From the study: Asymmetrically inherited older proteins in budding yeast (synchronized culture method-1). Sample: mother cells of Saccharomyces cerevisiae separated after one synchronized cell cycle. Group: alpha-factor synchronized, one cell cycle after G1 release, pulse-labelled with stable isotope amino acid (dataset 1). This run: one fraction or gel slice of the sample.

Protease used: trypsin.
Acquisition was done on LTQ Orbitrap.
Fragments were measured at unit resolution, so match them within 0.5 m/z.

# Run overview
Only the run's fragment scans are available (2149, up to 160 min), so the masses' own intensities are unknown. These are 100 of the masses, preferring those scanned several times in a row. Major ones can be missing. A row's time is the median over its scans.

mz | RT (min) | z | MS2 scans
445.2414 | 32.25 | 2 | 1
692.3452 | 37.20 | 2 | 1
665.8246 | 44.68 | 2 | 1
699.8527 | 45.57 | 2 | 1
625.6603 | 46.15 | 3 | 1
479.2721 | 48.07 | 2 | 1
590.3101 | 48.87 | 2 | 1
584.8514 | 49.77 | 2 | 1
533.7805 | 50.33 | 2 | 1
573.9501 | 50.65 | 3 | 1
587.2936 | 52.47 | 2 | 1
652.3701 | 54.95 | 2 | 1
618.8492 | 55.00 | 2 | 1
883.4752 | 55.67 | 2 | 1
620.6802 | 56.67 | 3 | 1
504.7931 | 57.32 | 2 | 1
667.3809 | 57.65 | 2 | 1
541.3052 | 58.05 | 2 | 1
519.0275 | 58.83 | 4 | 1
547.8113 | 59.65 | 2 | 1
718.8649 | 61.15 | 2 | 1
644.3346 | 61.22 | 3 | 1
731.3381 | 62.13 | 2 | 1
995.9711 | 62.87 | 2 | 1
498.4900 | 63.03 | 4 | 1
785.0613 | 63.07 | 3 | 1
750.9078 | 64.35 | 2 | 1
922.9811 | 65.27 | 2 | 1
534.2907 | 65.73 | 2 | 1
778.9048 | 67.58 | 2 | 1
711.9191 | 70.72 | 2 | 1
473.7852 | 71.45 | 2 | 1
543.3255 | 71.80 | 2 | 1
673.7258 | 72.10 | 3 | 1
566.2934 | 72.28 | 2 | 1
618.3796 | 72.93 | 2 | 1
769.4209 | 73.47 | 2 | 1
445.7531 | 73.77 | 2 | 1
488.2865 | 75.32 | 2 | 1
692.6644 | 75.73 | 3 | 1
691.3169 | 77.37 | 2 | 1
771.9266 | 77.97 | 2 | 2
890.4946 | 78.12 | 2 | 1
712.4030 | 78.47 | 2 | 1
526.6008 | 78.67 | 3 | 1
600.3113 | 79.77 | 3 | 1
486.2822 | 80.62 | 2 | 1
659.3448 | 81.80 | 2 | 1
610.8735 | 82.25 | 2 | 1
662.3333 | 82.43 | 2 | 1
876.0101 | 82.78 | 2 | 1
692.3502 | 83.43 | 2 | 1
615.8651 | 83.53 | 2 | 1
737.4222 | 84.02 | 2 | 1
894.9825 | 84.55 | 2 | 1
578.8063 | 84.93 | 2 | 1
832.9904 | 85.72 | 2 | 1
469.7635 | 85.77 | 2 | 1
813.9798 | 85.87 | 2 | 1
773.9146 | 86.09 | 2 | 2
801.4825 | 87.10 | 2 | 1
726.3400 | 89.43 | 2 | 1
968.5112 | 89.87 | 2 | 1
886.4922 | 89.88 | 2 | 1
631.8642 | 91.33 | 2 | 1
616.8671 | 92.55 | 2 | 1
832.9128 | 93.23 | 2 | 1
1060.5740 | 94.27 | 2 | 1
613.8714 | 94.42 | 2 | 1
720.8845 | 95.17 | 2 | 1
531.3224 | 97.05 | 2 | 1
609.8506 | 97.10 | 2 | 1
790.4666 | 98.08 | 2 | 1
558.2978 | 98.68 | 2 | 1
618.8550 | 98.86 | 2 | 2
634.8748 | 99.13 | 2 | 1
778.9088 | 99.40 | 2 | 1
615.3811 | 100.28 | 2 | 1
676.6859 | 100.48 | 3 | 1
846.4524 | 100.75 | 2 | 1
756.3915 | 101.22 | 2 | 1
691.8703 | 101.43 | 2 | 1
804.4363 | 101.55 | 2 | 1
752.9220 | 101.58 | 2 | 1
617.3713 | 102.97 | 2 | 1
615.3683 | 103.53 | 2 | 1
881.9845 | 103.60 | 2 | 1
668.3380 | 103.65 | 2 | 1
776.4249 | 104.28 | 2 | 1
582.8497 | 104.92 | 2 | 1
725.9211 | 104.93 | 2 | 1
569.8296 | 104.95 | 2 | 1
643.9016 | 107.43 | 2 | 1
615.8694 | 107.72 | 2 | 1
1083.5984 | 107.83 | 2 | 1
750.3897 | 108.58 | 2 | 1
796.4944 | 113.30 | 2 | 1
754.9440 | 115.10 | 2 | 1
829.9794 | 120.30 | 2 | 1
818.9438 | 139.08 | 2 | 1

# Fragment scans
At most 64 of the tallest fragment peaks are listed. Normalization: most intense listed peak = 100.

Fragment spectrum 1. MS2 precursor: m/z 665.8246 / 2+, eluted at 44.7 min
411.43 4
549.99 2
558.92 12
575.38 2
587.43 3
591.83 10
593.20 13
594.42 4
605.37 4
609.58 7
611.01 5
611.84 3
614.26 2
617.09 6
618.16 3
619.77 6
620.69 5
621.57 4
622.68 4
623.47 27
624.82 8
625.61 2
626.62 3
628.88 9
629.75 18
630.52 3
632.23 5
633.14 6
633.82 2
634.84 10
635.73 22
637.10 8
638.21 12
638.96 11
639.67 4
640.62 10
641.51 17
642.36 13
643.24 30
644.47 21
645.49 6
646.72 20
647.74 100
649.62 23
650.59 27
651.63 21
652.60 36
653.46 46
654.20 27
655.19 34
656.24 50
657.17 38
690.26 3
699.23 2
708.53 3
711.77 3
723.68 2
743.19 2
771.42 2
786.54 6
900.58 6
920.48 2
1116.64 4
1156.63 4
Sequence: LTSENYPDVHR (prob. 0.90)
Annotation: 411.43 (y3 +VHR); 623.47 (y5 +PD); 786.54 (y6 +Y); 900.58 (y7 +N); 1116.64 (y9 +SE); 558.92 (y9++); 920.48 (b8); 1156.63 (b10 +VH); 605.37 (y5-H2O); 690.26 (b6-H2O)

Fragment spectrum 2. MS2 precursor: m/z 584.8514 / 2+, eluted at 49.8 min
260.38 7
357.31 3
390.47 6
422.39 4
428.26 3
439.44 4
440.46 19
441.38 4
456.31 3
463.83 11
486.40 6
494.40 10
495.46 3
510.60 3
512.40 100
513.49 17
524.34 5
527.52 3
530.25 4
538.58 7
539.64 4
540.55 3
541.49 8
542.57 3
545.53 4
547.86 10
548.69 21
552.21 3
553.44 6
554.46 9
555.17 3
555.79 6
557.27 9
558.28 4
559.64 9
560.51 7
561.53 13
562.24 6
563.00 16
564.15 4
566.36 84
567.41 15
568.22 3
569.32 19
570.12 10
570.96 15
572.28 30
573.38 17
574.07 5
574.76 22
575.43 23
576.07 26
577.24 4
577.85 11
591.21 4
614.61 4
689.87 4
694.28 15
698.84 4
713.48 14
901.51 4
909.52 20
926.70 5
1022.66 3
Sequence: LENVVKPEIK (prob. 0.90)
Annotation: 260.38 (y2 +IK); 486.40 (y4 +PE); 713.48 (y6 +VK); 926.70 (y8 +NV); 463.83 (y8++); 456.31 (b4); 555.17 (b5 +V); 909.52 (b8 +KPE); 1022.66 (b9 +I); 428.26 (a4); 576.07 (precursor-H2O++)

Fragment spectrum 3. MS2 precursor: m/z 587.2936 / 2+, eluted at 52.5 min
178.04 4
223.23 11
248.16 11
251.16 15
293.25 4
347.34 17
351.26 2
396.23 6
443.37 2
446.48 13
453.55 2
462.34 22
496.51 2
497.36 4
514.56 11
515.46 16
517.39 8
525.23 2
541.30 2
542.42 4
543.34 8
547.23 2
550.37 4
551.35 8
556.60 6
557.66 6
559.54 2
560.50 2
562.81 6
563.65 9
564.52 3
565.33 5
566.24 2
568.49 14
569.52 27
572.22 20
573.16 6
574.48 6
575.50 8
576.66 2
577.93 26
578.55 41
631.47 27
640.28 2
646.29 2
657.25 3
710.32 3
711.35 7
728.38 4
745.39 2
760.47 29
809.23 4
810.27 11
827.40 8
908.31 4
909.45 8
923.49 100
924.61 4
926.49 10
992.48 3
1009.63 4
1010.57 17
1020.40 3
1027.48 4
Sequence: YSYENAVVTK (prob. 0.99)
Annotation: 248.16 (y2 +TK); 347.34 (y3 +V); 446.48 (y4 +V); 517.39 (y5 +A); 631.47 (y6 +N); 760.47 (y7 +E); 923.49 (y8 +Y); 462.34 (y8++); 1010.57 (y9 +S); 251.16 (b2 +YS); 543.34 (b4 +YE); 657.25 (b5 +N); 728.38 (b6 +A); 827.40 (b7 +V); 926.49 (b8 +V); 1027.48 (b9 +T); 992.48 (y9-H2O); 396.23 (b3-H2O); 525.23 (b4-H2O); 640.28 (b5-NH3); 710.32 (b6-H2O); 711.35 (b6-NH3); 909.45 (b8-NH3); 223.23 (a2); 578.55 (precursor-H2O++); 924.61 (y8 isotope)

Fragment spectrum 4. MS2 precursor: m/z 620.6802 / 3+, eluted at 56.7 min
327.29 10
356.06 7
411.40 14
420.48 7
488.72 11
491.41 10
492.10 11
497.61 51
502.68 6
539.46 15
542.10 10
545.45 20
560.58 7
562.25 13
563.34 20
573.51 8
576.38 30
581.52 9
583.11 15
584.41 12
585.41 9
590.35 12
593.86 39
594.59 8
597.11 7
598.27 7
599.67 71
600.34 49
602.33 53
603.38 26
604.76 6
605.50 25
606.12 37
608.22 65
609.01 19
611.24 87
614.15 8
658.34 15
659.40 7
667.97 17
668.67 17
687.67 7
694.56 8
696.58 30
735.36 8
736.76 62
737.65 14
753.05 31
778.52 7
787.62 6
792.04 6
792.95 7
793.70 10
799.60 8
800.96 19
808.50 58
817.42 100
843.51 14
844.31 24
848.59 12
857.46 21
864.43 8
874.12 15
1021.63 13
Sequence: IIELGHDKDEHTIVIK (prob. 0.99)
Annotation: 573.51 (y5); 420.48 (y7++ +EH); 542.10 (y9++ +KD); 599.67 (y10++ +D); 667.97 (y11++ +H); 696.58 (y12++ +G); 753.05 (y13++ +L); 817.42 (y14++ +E); 545.45 (y14+++); 874.12 (y15++ +I); 583.11 (y15+++); 778.52 (b7); 1021.63 (b9 +KD); 800.96 (b14++); 857.46 (b15++ +I); 792.04 (b14-H2O++); 848.59 (b15-H2O++)

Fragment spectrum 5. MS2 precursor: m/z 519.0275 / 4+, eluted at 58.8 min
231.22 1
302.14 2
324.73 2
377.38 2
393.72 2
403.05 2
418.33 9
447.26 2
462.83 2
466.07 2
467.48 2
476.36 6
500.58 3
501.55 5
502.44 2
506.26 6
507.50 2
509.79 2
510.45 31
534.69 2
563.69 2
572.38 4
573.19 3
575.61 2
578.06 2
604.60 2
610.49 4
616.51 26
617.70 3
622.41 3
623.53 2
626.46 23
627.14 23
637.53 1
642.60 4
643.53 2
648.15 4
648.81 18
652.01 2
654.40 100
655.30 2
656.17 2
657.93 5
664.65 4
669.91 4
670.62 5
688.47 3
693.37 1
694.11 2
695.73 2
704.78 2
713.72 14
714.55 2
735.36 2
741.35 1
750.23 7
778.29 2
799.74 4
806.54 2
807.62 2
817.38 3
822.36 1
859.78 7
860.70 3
Sequence: INKYESSPSHIELVVTEK (prob. 0.99)
Annotation: 476.36 (y4); 688.47 (y6 +LV); 817.38 (y7 +E); 626.46 (y11++); 418.33 (y11+++); 669.91 (y12++ +S); 713.72 (y13++ +S); 654.40 (y17+++); 572.38 (b10++)

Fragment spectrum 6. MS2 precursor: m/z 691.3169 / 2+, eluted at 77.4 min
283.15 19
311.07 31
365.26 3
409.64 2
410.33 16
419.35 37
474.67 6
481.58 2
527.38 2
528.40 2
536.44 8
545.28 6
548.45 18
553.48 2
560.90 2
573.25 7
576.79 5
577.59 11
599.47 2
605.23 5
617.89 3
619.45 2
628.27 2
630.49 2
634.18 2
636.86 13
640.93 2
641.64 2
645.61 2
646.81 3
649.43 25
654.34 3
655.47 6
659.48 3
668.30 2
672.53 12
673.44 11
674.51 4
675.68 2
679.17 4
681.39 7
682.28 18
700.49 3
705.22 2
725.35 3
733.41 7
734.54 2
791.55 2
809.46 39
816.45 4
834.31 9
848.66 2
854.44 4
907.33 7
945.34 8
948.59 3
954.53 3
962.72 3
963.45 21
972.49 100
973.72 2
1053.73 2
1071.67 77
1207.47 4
Sequence: FYVYC[+57.0215]TEPFR (prob. 0.99)
Annotation: 419.35 (y3 +PFR); 548.45 (y4 +E); 649.43 (y5 +T); 809.46 (y6 +C[+57.0215]); 972.49 (y7 +Y); 1071.67 (y8 +V); 536.44 (y8++); 617.89 (y9++ +Y); 311.07 (b2 +FY); 410.33 (b3 +V); 573.25 (b4 +Y); 733.41 (b5 +C[+57.0215]); 834.31 (b6 +T); 963.45 (b7 +E); 1207.47 (b9 +PF); 954.53 (y7-H2O); 816.45 (b6-H2O); 283.15 (a2); 545.28 (a4); 682.28 (precursor-H2O++); 734.54 (b5 isotope)

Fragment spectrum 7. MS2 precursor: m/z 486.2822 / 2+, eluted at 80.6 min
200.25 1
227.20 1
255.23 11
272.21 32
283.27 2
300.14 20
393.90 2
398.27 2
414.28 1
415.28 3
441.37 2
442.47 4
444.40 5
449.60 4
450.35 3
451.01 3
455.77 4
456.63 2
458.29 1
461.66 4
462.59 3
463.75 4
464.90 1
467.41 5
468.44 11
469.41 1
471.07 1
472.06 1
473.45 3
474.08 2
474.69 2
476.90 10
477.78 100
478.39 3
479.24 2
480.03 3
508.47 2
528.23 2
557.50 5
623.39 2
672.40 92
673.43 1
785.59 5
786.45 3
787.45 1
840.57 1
Sequence: WIDLPISK (prob. 0.95)
Annotation: 444.40 (y4); 557.50 (y5 +L); 672.40 (y6 +D); 785.59 (y7 +I); 300.14 (b2 +WI); 415.28 (b3 +D); 528.23 (b4 +L); 283.27 (b2-NH3); 272.21 (a2); 476.90 (precursor-H2O++); 673.43 (y6 isotope); 786.45 (y7 isotope)

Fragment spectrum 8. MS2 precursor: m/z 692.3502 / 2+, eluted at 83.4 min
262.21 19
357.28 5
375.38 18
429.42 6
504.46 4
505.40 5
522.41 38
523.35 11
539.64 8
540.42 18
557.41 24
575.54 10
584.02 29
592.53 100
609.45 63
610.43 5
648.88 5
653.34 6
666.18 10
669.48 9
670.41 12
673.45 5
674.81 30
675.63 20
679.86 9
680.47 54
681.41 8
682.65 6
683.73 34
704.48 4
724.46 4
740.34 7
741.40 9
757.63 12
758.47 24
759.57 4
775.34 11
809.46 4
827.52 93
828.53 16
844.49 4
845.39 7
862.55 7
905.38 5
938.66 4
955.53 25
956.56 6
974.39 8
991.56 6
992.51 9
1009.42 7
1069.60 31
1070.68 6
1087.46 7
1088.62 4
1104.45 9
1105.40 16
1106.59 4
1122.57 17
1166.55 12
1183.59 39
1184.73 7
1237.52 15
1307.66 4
Sequence: SLNNQFASFIDK (prob. 0.99)
Annotation: 262.21 (y2 +DK); 375.38 (y3 +I); 522.41 (y4 +F); 609.45 (y5 +S); 680.47 (y6 +A); 827.52 (y7 +F); 955.53 (y8 +Q); 1069.60 (y9 +N); 1183.59 (y10 +N); 592.53 (y10++); 648.88 (y11++ +L); 429.42 (b4); 557.41 (b5 +Q); 704.48 (b6 +F); 775.34 (b7 +A); 862.55 (b8 +S); 1009.42 (b9 +F); 1122.57 (b10 +I); 1237.52 (b11 +D); 357.28 (y3-H2O); 504.46 (y4-H2O); 505.40 (y4-NH3); 809.46 (y7-H2O); 938.66 (y8-NH3); 1166.55 (y10-NH3); 540.42 (b5-NH3); 757.63 (b7-H2O); 758.47 (b7-NH3); 844.49 (b8-H2O); 845.39 (b8-NH3); 991.56 (b9-H2O); 992.51 (b9-NH3); 683.73 (precursor-H2O++); 523.35 (y4 isotope); 610.43 (y5 isotope); 681.41 (y6 isotope); 759.57 (b7-NH3 isotope); 828.53 (y7 isotope); 956.56 (y8 isotope); 1070.68 (y9 isotope); 1184.73 (y10 isotope)

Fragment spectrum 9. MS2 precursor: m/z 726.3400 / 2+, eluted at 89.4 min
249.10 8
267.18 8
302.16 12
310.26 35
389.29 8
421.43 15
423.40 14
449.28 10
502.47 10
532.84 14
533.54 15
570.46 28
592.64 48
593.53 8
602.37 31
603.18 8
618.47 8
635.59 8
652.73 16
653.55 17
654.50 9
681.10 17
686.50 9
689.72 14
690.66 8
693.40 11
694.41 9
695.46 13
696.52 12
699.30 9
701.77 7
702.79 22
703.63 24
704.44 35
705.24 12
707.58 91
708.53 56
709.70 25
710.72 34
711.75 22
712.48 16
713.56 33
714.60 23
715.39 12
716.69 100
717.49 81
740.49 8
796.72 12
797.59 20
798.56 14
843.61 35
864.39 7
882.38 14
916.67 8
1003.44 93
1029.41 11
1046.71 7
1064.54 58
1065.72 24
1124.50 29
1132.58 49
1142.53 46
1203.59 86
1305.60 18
Sequence: FTAEC[+57.0215]LC[+57.0215]FIYK (prob. 0.99)
Annotation: 310.26 (y2 +YK); 423.40 (y3 +I); 570.46 (y4 +F); 843.61 (y6 +LC[+57.0215]); 1003.44 (y7 +C[+57.0215]); 502.47 (y7++); 1132.58 (y8 +E); 1203.59 (y9 +A); 602.37 (y9++); 249.10 (b2 +FT); 449.28 (b4 +AE); 882.38 (b7 +C[+57.0215]LC[+57.0215]); 1029.41 (b8 +F); 1142.53 (b9 +I); 1305.60 (b10 +Y); 302.16 (b3-H2O); 704.44 (b6-H2O); 864.39 (b7-H2O); 1124.50 (b9-H2O); 705.24 (b6-H2O isotope)

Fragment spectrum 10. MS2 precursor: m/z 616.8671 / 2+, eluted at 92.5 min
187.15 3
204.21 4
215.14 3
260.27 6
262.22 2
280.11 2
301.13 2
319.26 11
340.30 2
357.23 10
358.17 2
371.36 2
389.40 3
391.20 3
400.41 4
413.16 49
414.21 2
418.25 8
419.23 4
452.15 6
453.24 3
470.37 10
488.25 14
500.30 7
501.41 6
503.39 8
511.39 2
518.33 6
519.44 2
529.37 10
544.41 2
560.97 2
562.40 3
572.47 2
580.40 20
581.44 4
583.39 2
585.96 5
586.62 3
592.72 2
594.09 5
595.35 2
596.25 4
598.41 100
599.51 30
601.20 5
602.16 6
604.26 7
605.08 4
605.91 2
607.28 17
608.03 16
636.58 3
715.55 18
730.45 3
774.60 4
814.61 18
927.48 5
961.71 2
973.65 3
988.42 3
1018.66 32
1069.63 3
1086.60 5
Sequence: TLGFVVINEIK (prob. 0.99)
Annotation: 260.27 (y2 +IK); 389.40 (y3 +E); 503.39 (y4 +N); 715.55 (y6 +VI); 814.61 (y7 +V); 1018.66 (y9 +GF); 215.14 (b2 +TL); 518.33 (b5 +GFV); 730.45 (b7 +VI); 973.65 (b9 +NE); 1086.60 (b10 +I); 371.36 (y3-H2O); 598.41 (y5-H2O); 500.30 (b5-H2O); 1069.63 (b10-NH3); 187.15 (a2); 519.44 (b5 isotope); 599.51 (y5-H2O isotope)

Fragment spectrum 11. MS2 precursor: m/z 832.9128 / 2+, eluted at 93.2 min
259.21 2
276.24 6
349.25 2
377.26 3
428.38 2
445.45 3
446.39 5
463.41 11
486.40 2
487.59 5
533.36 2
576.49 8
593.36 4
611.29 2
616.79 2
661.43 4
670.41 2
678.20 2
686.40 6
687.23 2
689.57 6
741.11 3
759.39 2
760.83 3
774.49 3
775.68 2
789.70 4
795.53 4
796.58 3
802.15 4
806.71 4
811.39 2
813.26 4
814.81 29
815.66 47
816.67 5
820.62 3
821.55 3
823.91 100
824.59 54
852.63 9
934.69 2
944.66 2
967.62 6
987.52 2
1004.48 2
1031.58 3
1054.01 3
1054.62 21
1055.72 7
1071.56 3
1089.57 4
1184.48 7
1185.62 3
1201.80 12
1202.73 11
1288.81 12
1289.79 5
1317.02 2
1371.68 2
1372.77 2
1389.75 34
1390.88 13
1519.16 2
Sequence: FQTSFSDYLLNTTK (prob. 0.99)
Annotation: 463.41 (y4); 576.49 (y5 +L); 689.57 (y6 +L); 852.63 (y7 +Y); 967.62 (y8 +D); 1054.62 (y9 +S); 1201.80 (y10 +F); 1288.81 (y11 +S); 1389.75 (y12 +T); 276.24 (b2 +FQ); 377.26 (b3 +T); 611.29 (b5 +SF); 1089.57 (b9); 1202.73 (b10 +L); 445.45 (y4-H2O); 1372.77 (y12-NH3); 259.21 (b2-NH3); 593.36 (b5-H2O); 795.53 (b7-H2O); 1071.56 (b9-H2O); 823.91 (precursor-H2O++); 1055.72 (y9 isotope); 1289.79 (y11 isotope); 1390.88 (y12 isotope)

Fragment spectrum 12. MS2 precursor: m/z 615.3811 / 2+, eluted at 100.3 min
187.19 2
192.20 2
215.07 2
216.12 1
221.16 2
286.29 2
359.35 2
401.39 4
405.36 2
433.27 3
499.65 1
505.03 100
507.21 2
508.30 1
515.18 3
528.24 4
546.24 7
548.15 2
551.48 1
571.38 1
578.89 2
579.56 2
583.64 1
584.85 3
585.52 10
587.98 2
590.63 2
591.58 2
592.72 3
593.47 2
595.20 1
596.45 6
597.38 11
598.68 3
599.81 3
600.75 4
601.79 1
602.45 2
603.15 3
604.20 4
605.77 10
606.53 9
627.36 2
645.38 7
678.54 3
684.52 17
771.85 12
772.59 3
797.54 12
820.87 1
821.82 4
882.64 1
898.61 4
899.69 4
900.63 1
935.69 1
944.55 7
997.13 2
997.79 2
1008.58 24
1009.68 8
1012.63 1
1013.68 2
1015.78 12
Sequence: TLAFLVPVIEK (prob. 0.99)
Annotation: 585.52 (y5); 684.52 (y6 +V); 797.54 (y7 +L); 944.55 (y8 +F); 1015.78 (y9 +A); 286.29 (b3 +TLA); 433.27 (b4 +F); 546.24 (b5 +L); 645.38 (b6 +V); 528.24 (b5-H2O); 627.36 (b6-H2O)

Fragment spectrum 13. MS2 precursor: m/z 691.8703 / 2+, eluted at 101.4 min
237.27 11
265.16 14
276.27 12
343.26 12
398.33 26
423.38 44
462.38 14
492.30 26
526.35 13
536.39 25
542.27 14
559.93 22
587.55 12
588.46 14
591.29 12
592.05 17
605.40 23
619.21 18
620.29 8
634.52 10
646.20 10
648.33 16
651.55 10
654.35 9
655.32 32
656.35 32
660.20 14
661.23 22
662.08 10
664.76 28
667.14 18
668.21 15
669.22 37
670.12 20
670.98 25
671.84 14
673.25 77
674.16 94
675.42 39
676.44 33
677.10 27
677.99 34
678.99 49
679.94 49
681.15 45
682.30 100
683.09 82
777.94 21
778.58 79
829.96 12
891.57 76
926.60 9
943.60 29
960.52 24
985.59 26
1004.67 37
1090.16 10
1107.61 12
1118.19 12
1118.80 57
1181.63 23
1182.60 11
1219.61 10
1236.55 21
Sequence: TYNLLNQIFEK (prob. 0.99)
Annotation: 276.27 (y2 +EK); 423.38 (y3 +F); 536.39 (y4 +I); 778.58 (y6 +NQ); 891.57 (y7 +L); 1004.67 (y8 +L); 1118.80 (y9 +N); 559.93 (y9++); 265.16 (b2 +TY); 492.30 (b4 +NL); 605.40 (b5 +L); 960.52 (b8 +NQI); 1107.61 (b9 +F); 588.46 (b5-NH3); 943.60 (b8-NH3); 1219.61 (b10-NH3); 237.27 (a2)

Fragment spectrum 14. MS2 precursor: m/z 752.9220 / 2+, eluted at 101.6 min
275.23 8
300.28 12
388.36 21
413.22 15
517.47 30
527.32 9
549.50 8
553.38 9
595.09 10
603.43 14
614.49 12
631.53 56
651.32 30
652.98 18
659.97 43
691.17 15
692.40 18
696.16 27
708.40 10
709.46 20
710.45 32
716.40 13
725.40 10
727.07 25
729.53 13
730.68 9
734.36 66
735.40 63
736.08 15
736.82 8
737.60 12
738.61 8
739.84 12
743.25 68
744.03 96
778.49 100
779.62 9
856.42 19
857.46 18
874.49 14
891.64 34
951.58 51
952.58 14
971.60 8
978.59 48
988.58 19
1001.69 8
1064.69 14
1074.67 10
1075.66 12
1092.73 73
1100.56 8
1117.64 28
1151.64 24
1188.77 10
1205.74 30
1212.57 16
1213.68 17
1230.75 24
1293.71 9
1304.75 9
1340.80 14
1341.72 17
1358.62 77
Sequence: SVILNSLFNEIQK (prob. 0.99)
Annotation: 275.23 (y2 +QK); 388.36 (y3 +I); 517.47 (y4 +E); 631.53 (y5 +N); 778.49 (y6 +F); 891.64 (y7 +L); 978.59 (y8 +S); 1092.73 (y9 +N); 1205.74 (y10 +L); 603.43 (y10++); 659.97 (y11++ +I); 300.28 (b3 +SVI); 413.22 (b4 +L); 527.32 (b5 +N); 614.49 (b6 +S); 874.49 (b8 +LF); 988.58 (b9 +N); 1117.64 (b10 +E); 1230.75 (b11 +I); 1074.67 (y9-H2O); 1075.66 (y9-NH3); 710.45 (b7-NH3); 971.60 (b9-NH3); 1100.56 (b10-NH3); 1213.68 (b11-NH3); 1340.80 (b12-H2O); 1341.72 (b12-NH3); 709.46 (b7-H2O or y12++); 744.03 (precursor-H2O++); 779.62 (y6 isotope)

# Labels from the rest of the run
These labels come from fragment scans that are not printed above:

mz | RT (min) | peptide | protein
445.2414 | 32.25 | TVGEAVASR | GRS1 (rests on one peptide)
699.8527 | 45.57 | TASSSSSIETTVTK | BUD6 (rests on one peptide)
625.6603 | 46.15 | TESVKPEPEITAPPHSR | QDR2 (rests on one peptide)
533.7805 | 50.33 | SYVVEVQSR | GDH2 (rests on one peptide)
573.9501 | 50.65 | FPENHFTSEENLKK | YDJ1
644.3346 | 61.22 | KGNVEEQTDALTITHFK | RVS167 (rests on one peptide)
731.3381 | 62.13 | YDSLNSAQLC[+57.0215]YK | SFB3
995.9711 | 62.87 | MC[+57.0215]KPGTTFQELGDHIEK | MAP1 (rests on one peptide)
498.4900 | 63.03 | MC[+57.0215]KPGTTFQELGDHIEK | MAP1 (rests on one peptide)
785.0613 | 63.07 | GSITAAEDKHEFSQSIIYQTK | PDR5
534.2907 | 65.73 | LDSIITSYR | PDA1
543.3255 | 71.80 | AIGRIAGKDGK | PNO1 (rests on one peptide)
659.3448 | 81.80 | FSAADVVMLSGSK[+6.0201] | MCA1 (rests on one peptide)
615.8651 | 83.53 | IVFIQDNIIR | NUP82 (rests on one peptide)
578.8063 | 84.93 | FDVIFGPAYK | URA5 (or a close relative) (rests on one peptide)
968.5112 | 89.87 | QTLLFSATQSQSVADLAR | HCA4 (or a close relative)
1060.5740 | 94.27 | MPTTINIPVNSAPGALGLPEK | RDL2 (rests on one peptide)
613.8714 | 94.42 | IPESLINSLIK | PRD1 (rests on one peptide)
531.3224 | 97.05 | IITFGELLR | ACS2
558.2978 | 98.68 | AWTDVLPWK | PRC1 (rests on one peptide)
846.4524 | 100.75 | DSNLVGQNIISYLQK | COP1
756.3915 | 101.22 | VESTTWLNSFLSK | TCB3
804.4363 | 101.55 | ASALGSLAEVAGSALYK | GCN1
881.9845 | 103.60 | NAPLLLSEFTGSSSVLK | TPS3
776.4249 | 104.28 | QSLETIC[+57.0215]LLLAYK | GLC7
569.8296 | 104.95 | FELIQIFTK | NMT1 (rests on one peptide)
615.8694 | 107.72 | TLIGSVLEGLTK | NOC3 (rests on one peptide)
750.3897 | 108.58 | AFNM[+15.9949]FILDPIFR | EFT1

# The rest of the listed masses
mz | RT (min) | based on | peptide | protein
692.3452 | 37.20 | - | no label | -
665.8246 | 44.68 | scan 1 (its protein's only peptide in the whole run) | LTSENYPDVHR | DLD2 (rests on one peptide)
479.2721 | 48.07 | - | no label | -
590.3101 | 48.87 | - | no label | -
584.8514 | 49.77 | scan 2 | LENVVKPEIK | ATP5
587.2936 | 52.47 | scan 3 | YSYENAVVTK | INO1
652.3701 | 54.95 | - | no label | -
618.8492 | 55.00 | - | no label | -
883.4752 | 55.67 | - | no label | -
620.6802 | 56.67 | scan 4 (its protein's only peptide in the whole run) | IIELGHDKDEHTIVIK | GIM4 (rests on one peptide)
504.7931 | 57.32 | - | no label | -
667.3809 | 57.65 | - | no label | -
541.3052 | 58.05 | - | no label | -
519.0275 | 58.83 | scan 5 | INKYESSPSHIELVVTEK | RPL17A (or a close relative)
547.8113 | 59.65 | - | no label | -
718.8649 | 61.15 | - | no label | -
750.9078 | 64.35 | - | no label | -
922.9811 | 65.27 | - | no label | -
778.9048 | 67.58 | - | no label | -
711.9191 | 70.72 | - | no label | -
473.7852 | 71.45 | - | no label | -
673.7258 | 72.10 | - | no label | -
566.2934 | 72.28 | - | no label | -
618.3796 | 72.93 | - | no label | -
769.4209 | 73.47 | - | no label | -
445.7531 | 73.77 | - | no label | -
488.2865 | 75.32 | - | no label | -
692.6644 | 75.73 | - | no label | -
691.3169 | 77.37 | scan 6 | FYVYC[+57.0215]TEPFR | SPF1
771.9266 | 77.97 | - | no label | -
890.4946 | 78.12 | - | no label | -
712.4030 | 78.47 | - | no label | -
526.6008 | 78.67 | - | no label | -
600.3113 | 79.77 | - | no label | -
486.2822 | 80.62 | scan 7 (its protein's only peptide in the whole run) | WIDLPISK | MCR1 (rests on one peptide)
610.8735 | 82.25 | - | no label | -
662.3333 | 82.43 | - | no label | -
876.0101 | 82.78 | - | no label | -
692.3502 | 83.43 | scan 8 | SLNNQFASFIDK | KRT1 of Homo sapiens (or a close relative), a contaminant
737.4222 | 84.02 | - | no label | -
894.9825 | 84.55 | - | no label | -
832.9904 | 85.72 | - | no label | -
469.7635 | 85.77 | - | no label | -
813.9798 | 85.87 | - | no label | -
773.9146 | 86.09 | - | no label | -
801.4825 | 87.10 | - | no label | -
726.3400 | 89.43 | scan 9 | FTAEC[+57.0215]LC[+57.0215]FIYK | FKS1
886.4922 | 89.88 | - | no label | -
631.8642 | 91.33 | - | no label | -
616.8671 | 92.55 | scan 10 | TLGFVVINEIK | SSD1
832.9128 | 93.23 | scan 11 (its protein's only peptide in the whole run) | FQTSFSDYLLNTTK | SYP1 (rests on one peptide)
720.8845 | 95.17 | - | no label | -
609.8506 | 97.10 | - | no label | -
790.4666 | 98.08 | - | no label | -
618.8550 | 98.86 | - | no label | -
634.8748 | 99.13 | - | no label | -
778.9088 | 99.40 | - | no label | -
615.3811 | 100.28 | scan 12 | TLAFLVPVIEK | HCA4 (or a close relative)
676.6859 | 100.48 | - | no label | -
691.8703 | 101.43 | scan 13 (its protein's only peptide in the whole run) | TYNLLNQIFEK | ASG1 (rests on one peptide)
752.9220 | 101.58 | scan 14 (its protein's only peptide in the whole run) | SVILNSLFNEIQK | YPL245W (rests on one peptide)
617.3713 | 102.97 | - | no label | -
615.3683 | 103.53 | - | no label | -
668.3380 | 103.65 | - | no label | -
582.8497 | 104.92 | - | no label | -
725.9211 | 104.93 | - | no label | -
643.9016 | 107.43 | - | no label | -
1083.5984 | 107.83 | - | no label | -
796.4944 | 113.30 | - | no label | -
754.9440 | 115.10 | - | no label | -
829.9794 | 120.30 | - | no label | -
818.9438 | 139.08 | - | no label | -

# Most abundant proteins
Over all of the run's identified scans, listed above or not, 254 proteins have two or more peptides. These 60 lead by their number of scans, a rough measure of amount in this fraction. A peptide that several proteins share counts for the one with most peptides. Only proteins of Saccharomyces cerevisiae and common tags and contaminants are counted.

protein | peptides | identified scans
Pyruvate kinase 1 (CDC19, P00549) | 6 | 34
Phosphoglycerate kinase (PGK1, P00560) | 3 | 32
Large ribosomal subunit protein uL22A (RPL17A, P05740) | 3 | 30
Heat shock protein SSA2 (SSA2, P10592) | 6 | 23
Large ribosomal subunit protein uL29A (RPL35A, P0CX84) | 2 | 15
Elongation factor 2 (EFT1, P32324) | 10 | 14
Fructose-bisphosphate aldolase (FBA1, P14540) | 4 | 11
Acetyl-CoA carboxylase (ACC1, Q00955) | 8 | 10
Fatty acid synthase subunit alpha (FAS2, P19097) | 8 | 10
Glucose-6-phosphate isomerase (PGI1, P12709) | 5 | 10
Cystathionine beta-synthase (CYS4, P32582) | 7 | 9
S-adenosylmethionine synthase 2 (SAM2, P19358) | 6 | 9
Hexokinase-2 (HXK2, P04807) | 6 | 9
Pyruvate decarboxylase isozyme 1 (PDC1, P06169) | 4 | 9
Heat shock protein 104 (HSP104, P31539) | 8 | 8
Fatty acid synthase subunit beta (FAS1, P07149) | 8 | 8
3-isopropylmalate dehydratase (LEU1, P07264) | 6 | 7
Enolase 2 (ENO2, P00925) | 5 | 7
Import motor subunit, mitochondrial (SSC1, P0CS90) | 5 | 7
Elongation factor 1-alpha (TEF1, P02994) | 4 | 7
eIF-2-alpha kinase activator GCN1 (GCN1, P33892) | 6 | 6
Lysine--tRNA ligase, cytoplasmic (KRS1, P15180) | 6 | 6
Coatomer subunit beta' (SEC27, P41811) | 6 | 6
Multifunctional protein URA2 (URA2, P07259) | 6 | 6
V-type proton ATPase catalytic subunit A (VMA1, P17255) | 6 | 6
Protein SCP160 (SCP160, P06105) | 6 | 6
Dihydroxy-acid dehydratase, mitochondrial (ILV3, P39522) | 5 | 6
5-methyltetrahydropteroyltriglutamate--homocysteine methyltransferase (MET6, P05694) | 5 | 6
Ribosome-associated molecular chaperone SSB2 (SSB2, P40150) | 3 | 6
ATP-dependent molecular chaperone HSC82 (HSC82, P15108) (or a close relative) | 3 | 6
Small ribosomal subunit protein eS24A (RPS24A, P0CX31) | 2 | 6
Coatomer subunit alpha (COP1, P53622) | 5 | 5
Importin subunit beta-4 (KAP123, P40069) | 5 | 5
Adenosylhomocysteinase (SAH1, P39954) | 5 | 5
Ketol-acid reductoisomerase, mitochondrial (ILV5, P06168) | 5 | 5
Pyruvate dehydrogenase E1 component subunit alpha, mitochondrial (PDA1, P16387) | 5 | 5
ATP synthase subunit beta, mitochondrial (ATP2, P00830) | 5 | 5
ATP-dependent 6-phosphofructokinase subunit beta (PFK2, P16862) | 4 | 5
RNA cytidine acetyltransferase (KRE33, P53914) | 4 | 5
Glutamate--tRNA ligase, cytoplasmic (GUS1, P46655) | 4 | 5
Magnesium-activated aldehyde dehydrogenase, cytosolic (ALD6, P54115) | 4 | 5
Glycerol-1-phosphate phosphohydrolase 1 (GPP1, P41277) | 4 | 5
Large ribosomal subunit protein uL14A (RPL23A, P0CX41) | 2 | 5
Eukaryotic translation initiation factor 3 subunit A (RPG1, P38249) | 4 | 4
Homocitrate dehydratase, mitochondrial (ACO2, P39533) | 4 | 4
Aromatic/aminoadipate aminotransferase 1 (ARO8, P53090) | 4 | 4
Elongation factor 3A (YEF3, P16521) | 4 | 4
ATP-dependent RNA helicase eIF4A (TIF1, P10081) | 4 | 4
ATP-dependent 6-phosphofructokinase subunit alpha (PFK1, P16861) | 4 | 4
ATP-dependent RNA helicase DED1 (DED1, P06634) | 4 | 4
Transketolase 1 (TKL1, P23254) | 4 | 4
Trehalose synthase complex regulatory subunit TPS3 (TPS3, P38426) | 4 | 4
Citrate synthase, mitochondrial (CIT1, P00890) | 4 | 4
Protein transport protein SEC13 (SEC13, Q04491) | 4 | 4
E3 ubiquitin-protein ligase listerin (RKR1, Q04781) | 3 | 4
Small COPII coat GTPase SAR1 (SAR1, P20606) | 3 | 4
Elongation factor Tu, mitochondrial (TUF1, P02992) | 3 | 4
Heat shock protein homolog SSE1 (SSE1, P32589) | 3 | 4
Phosphoglycerate mutase 1 (GPM1, P00950) | 3 | 4
Non-selective voltage-gated ion channel 1 (POR1, P04840) | 3 | 4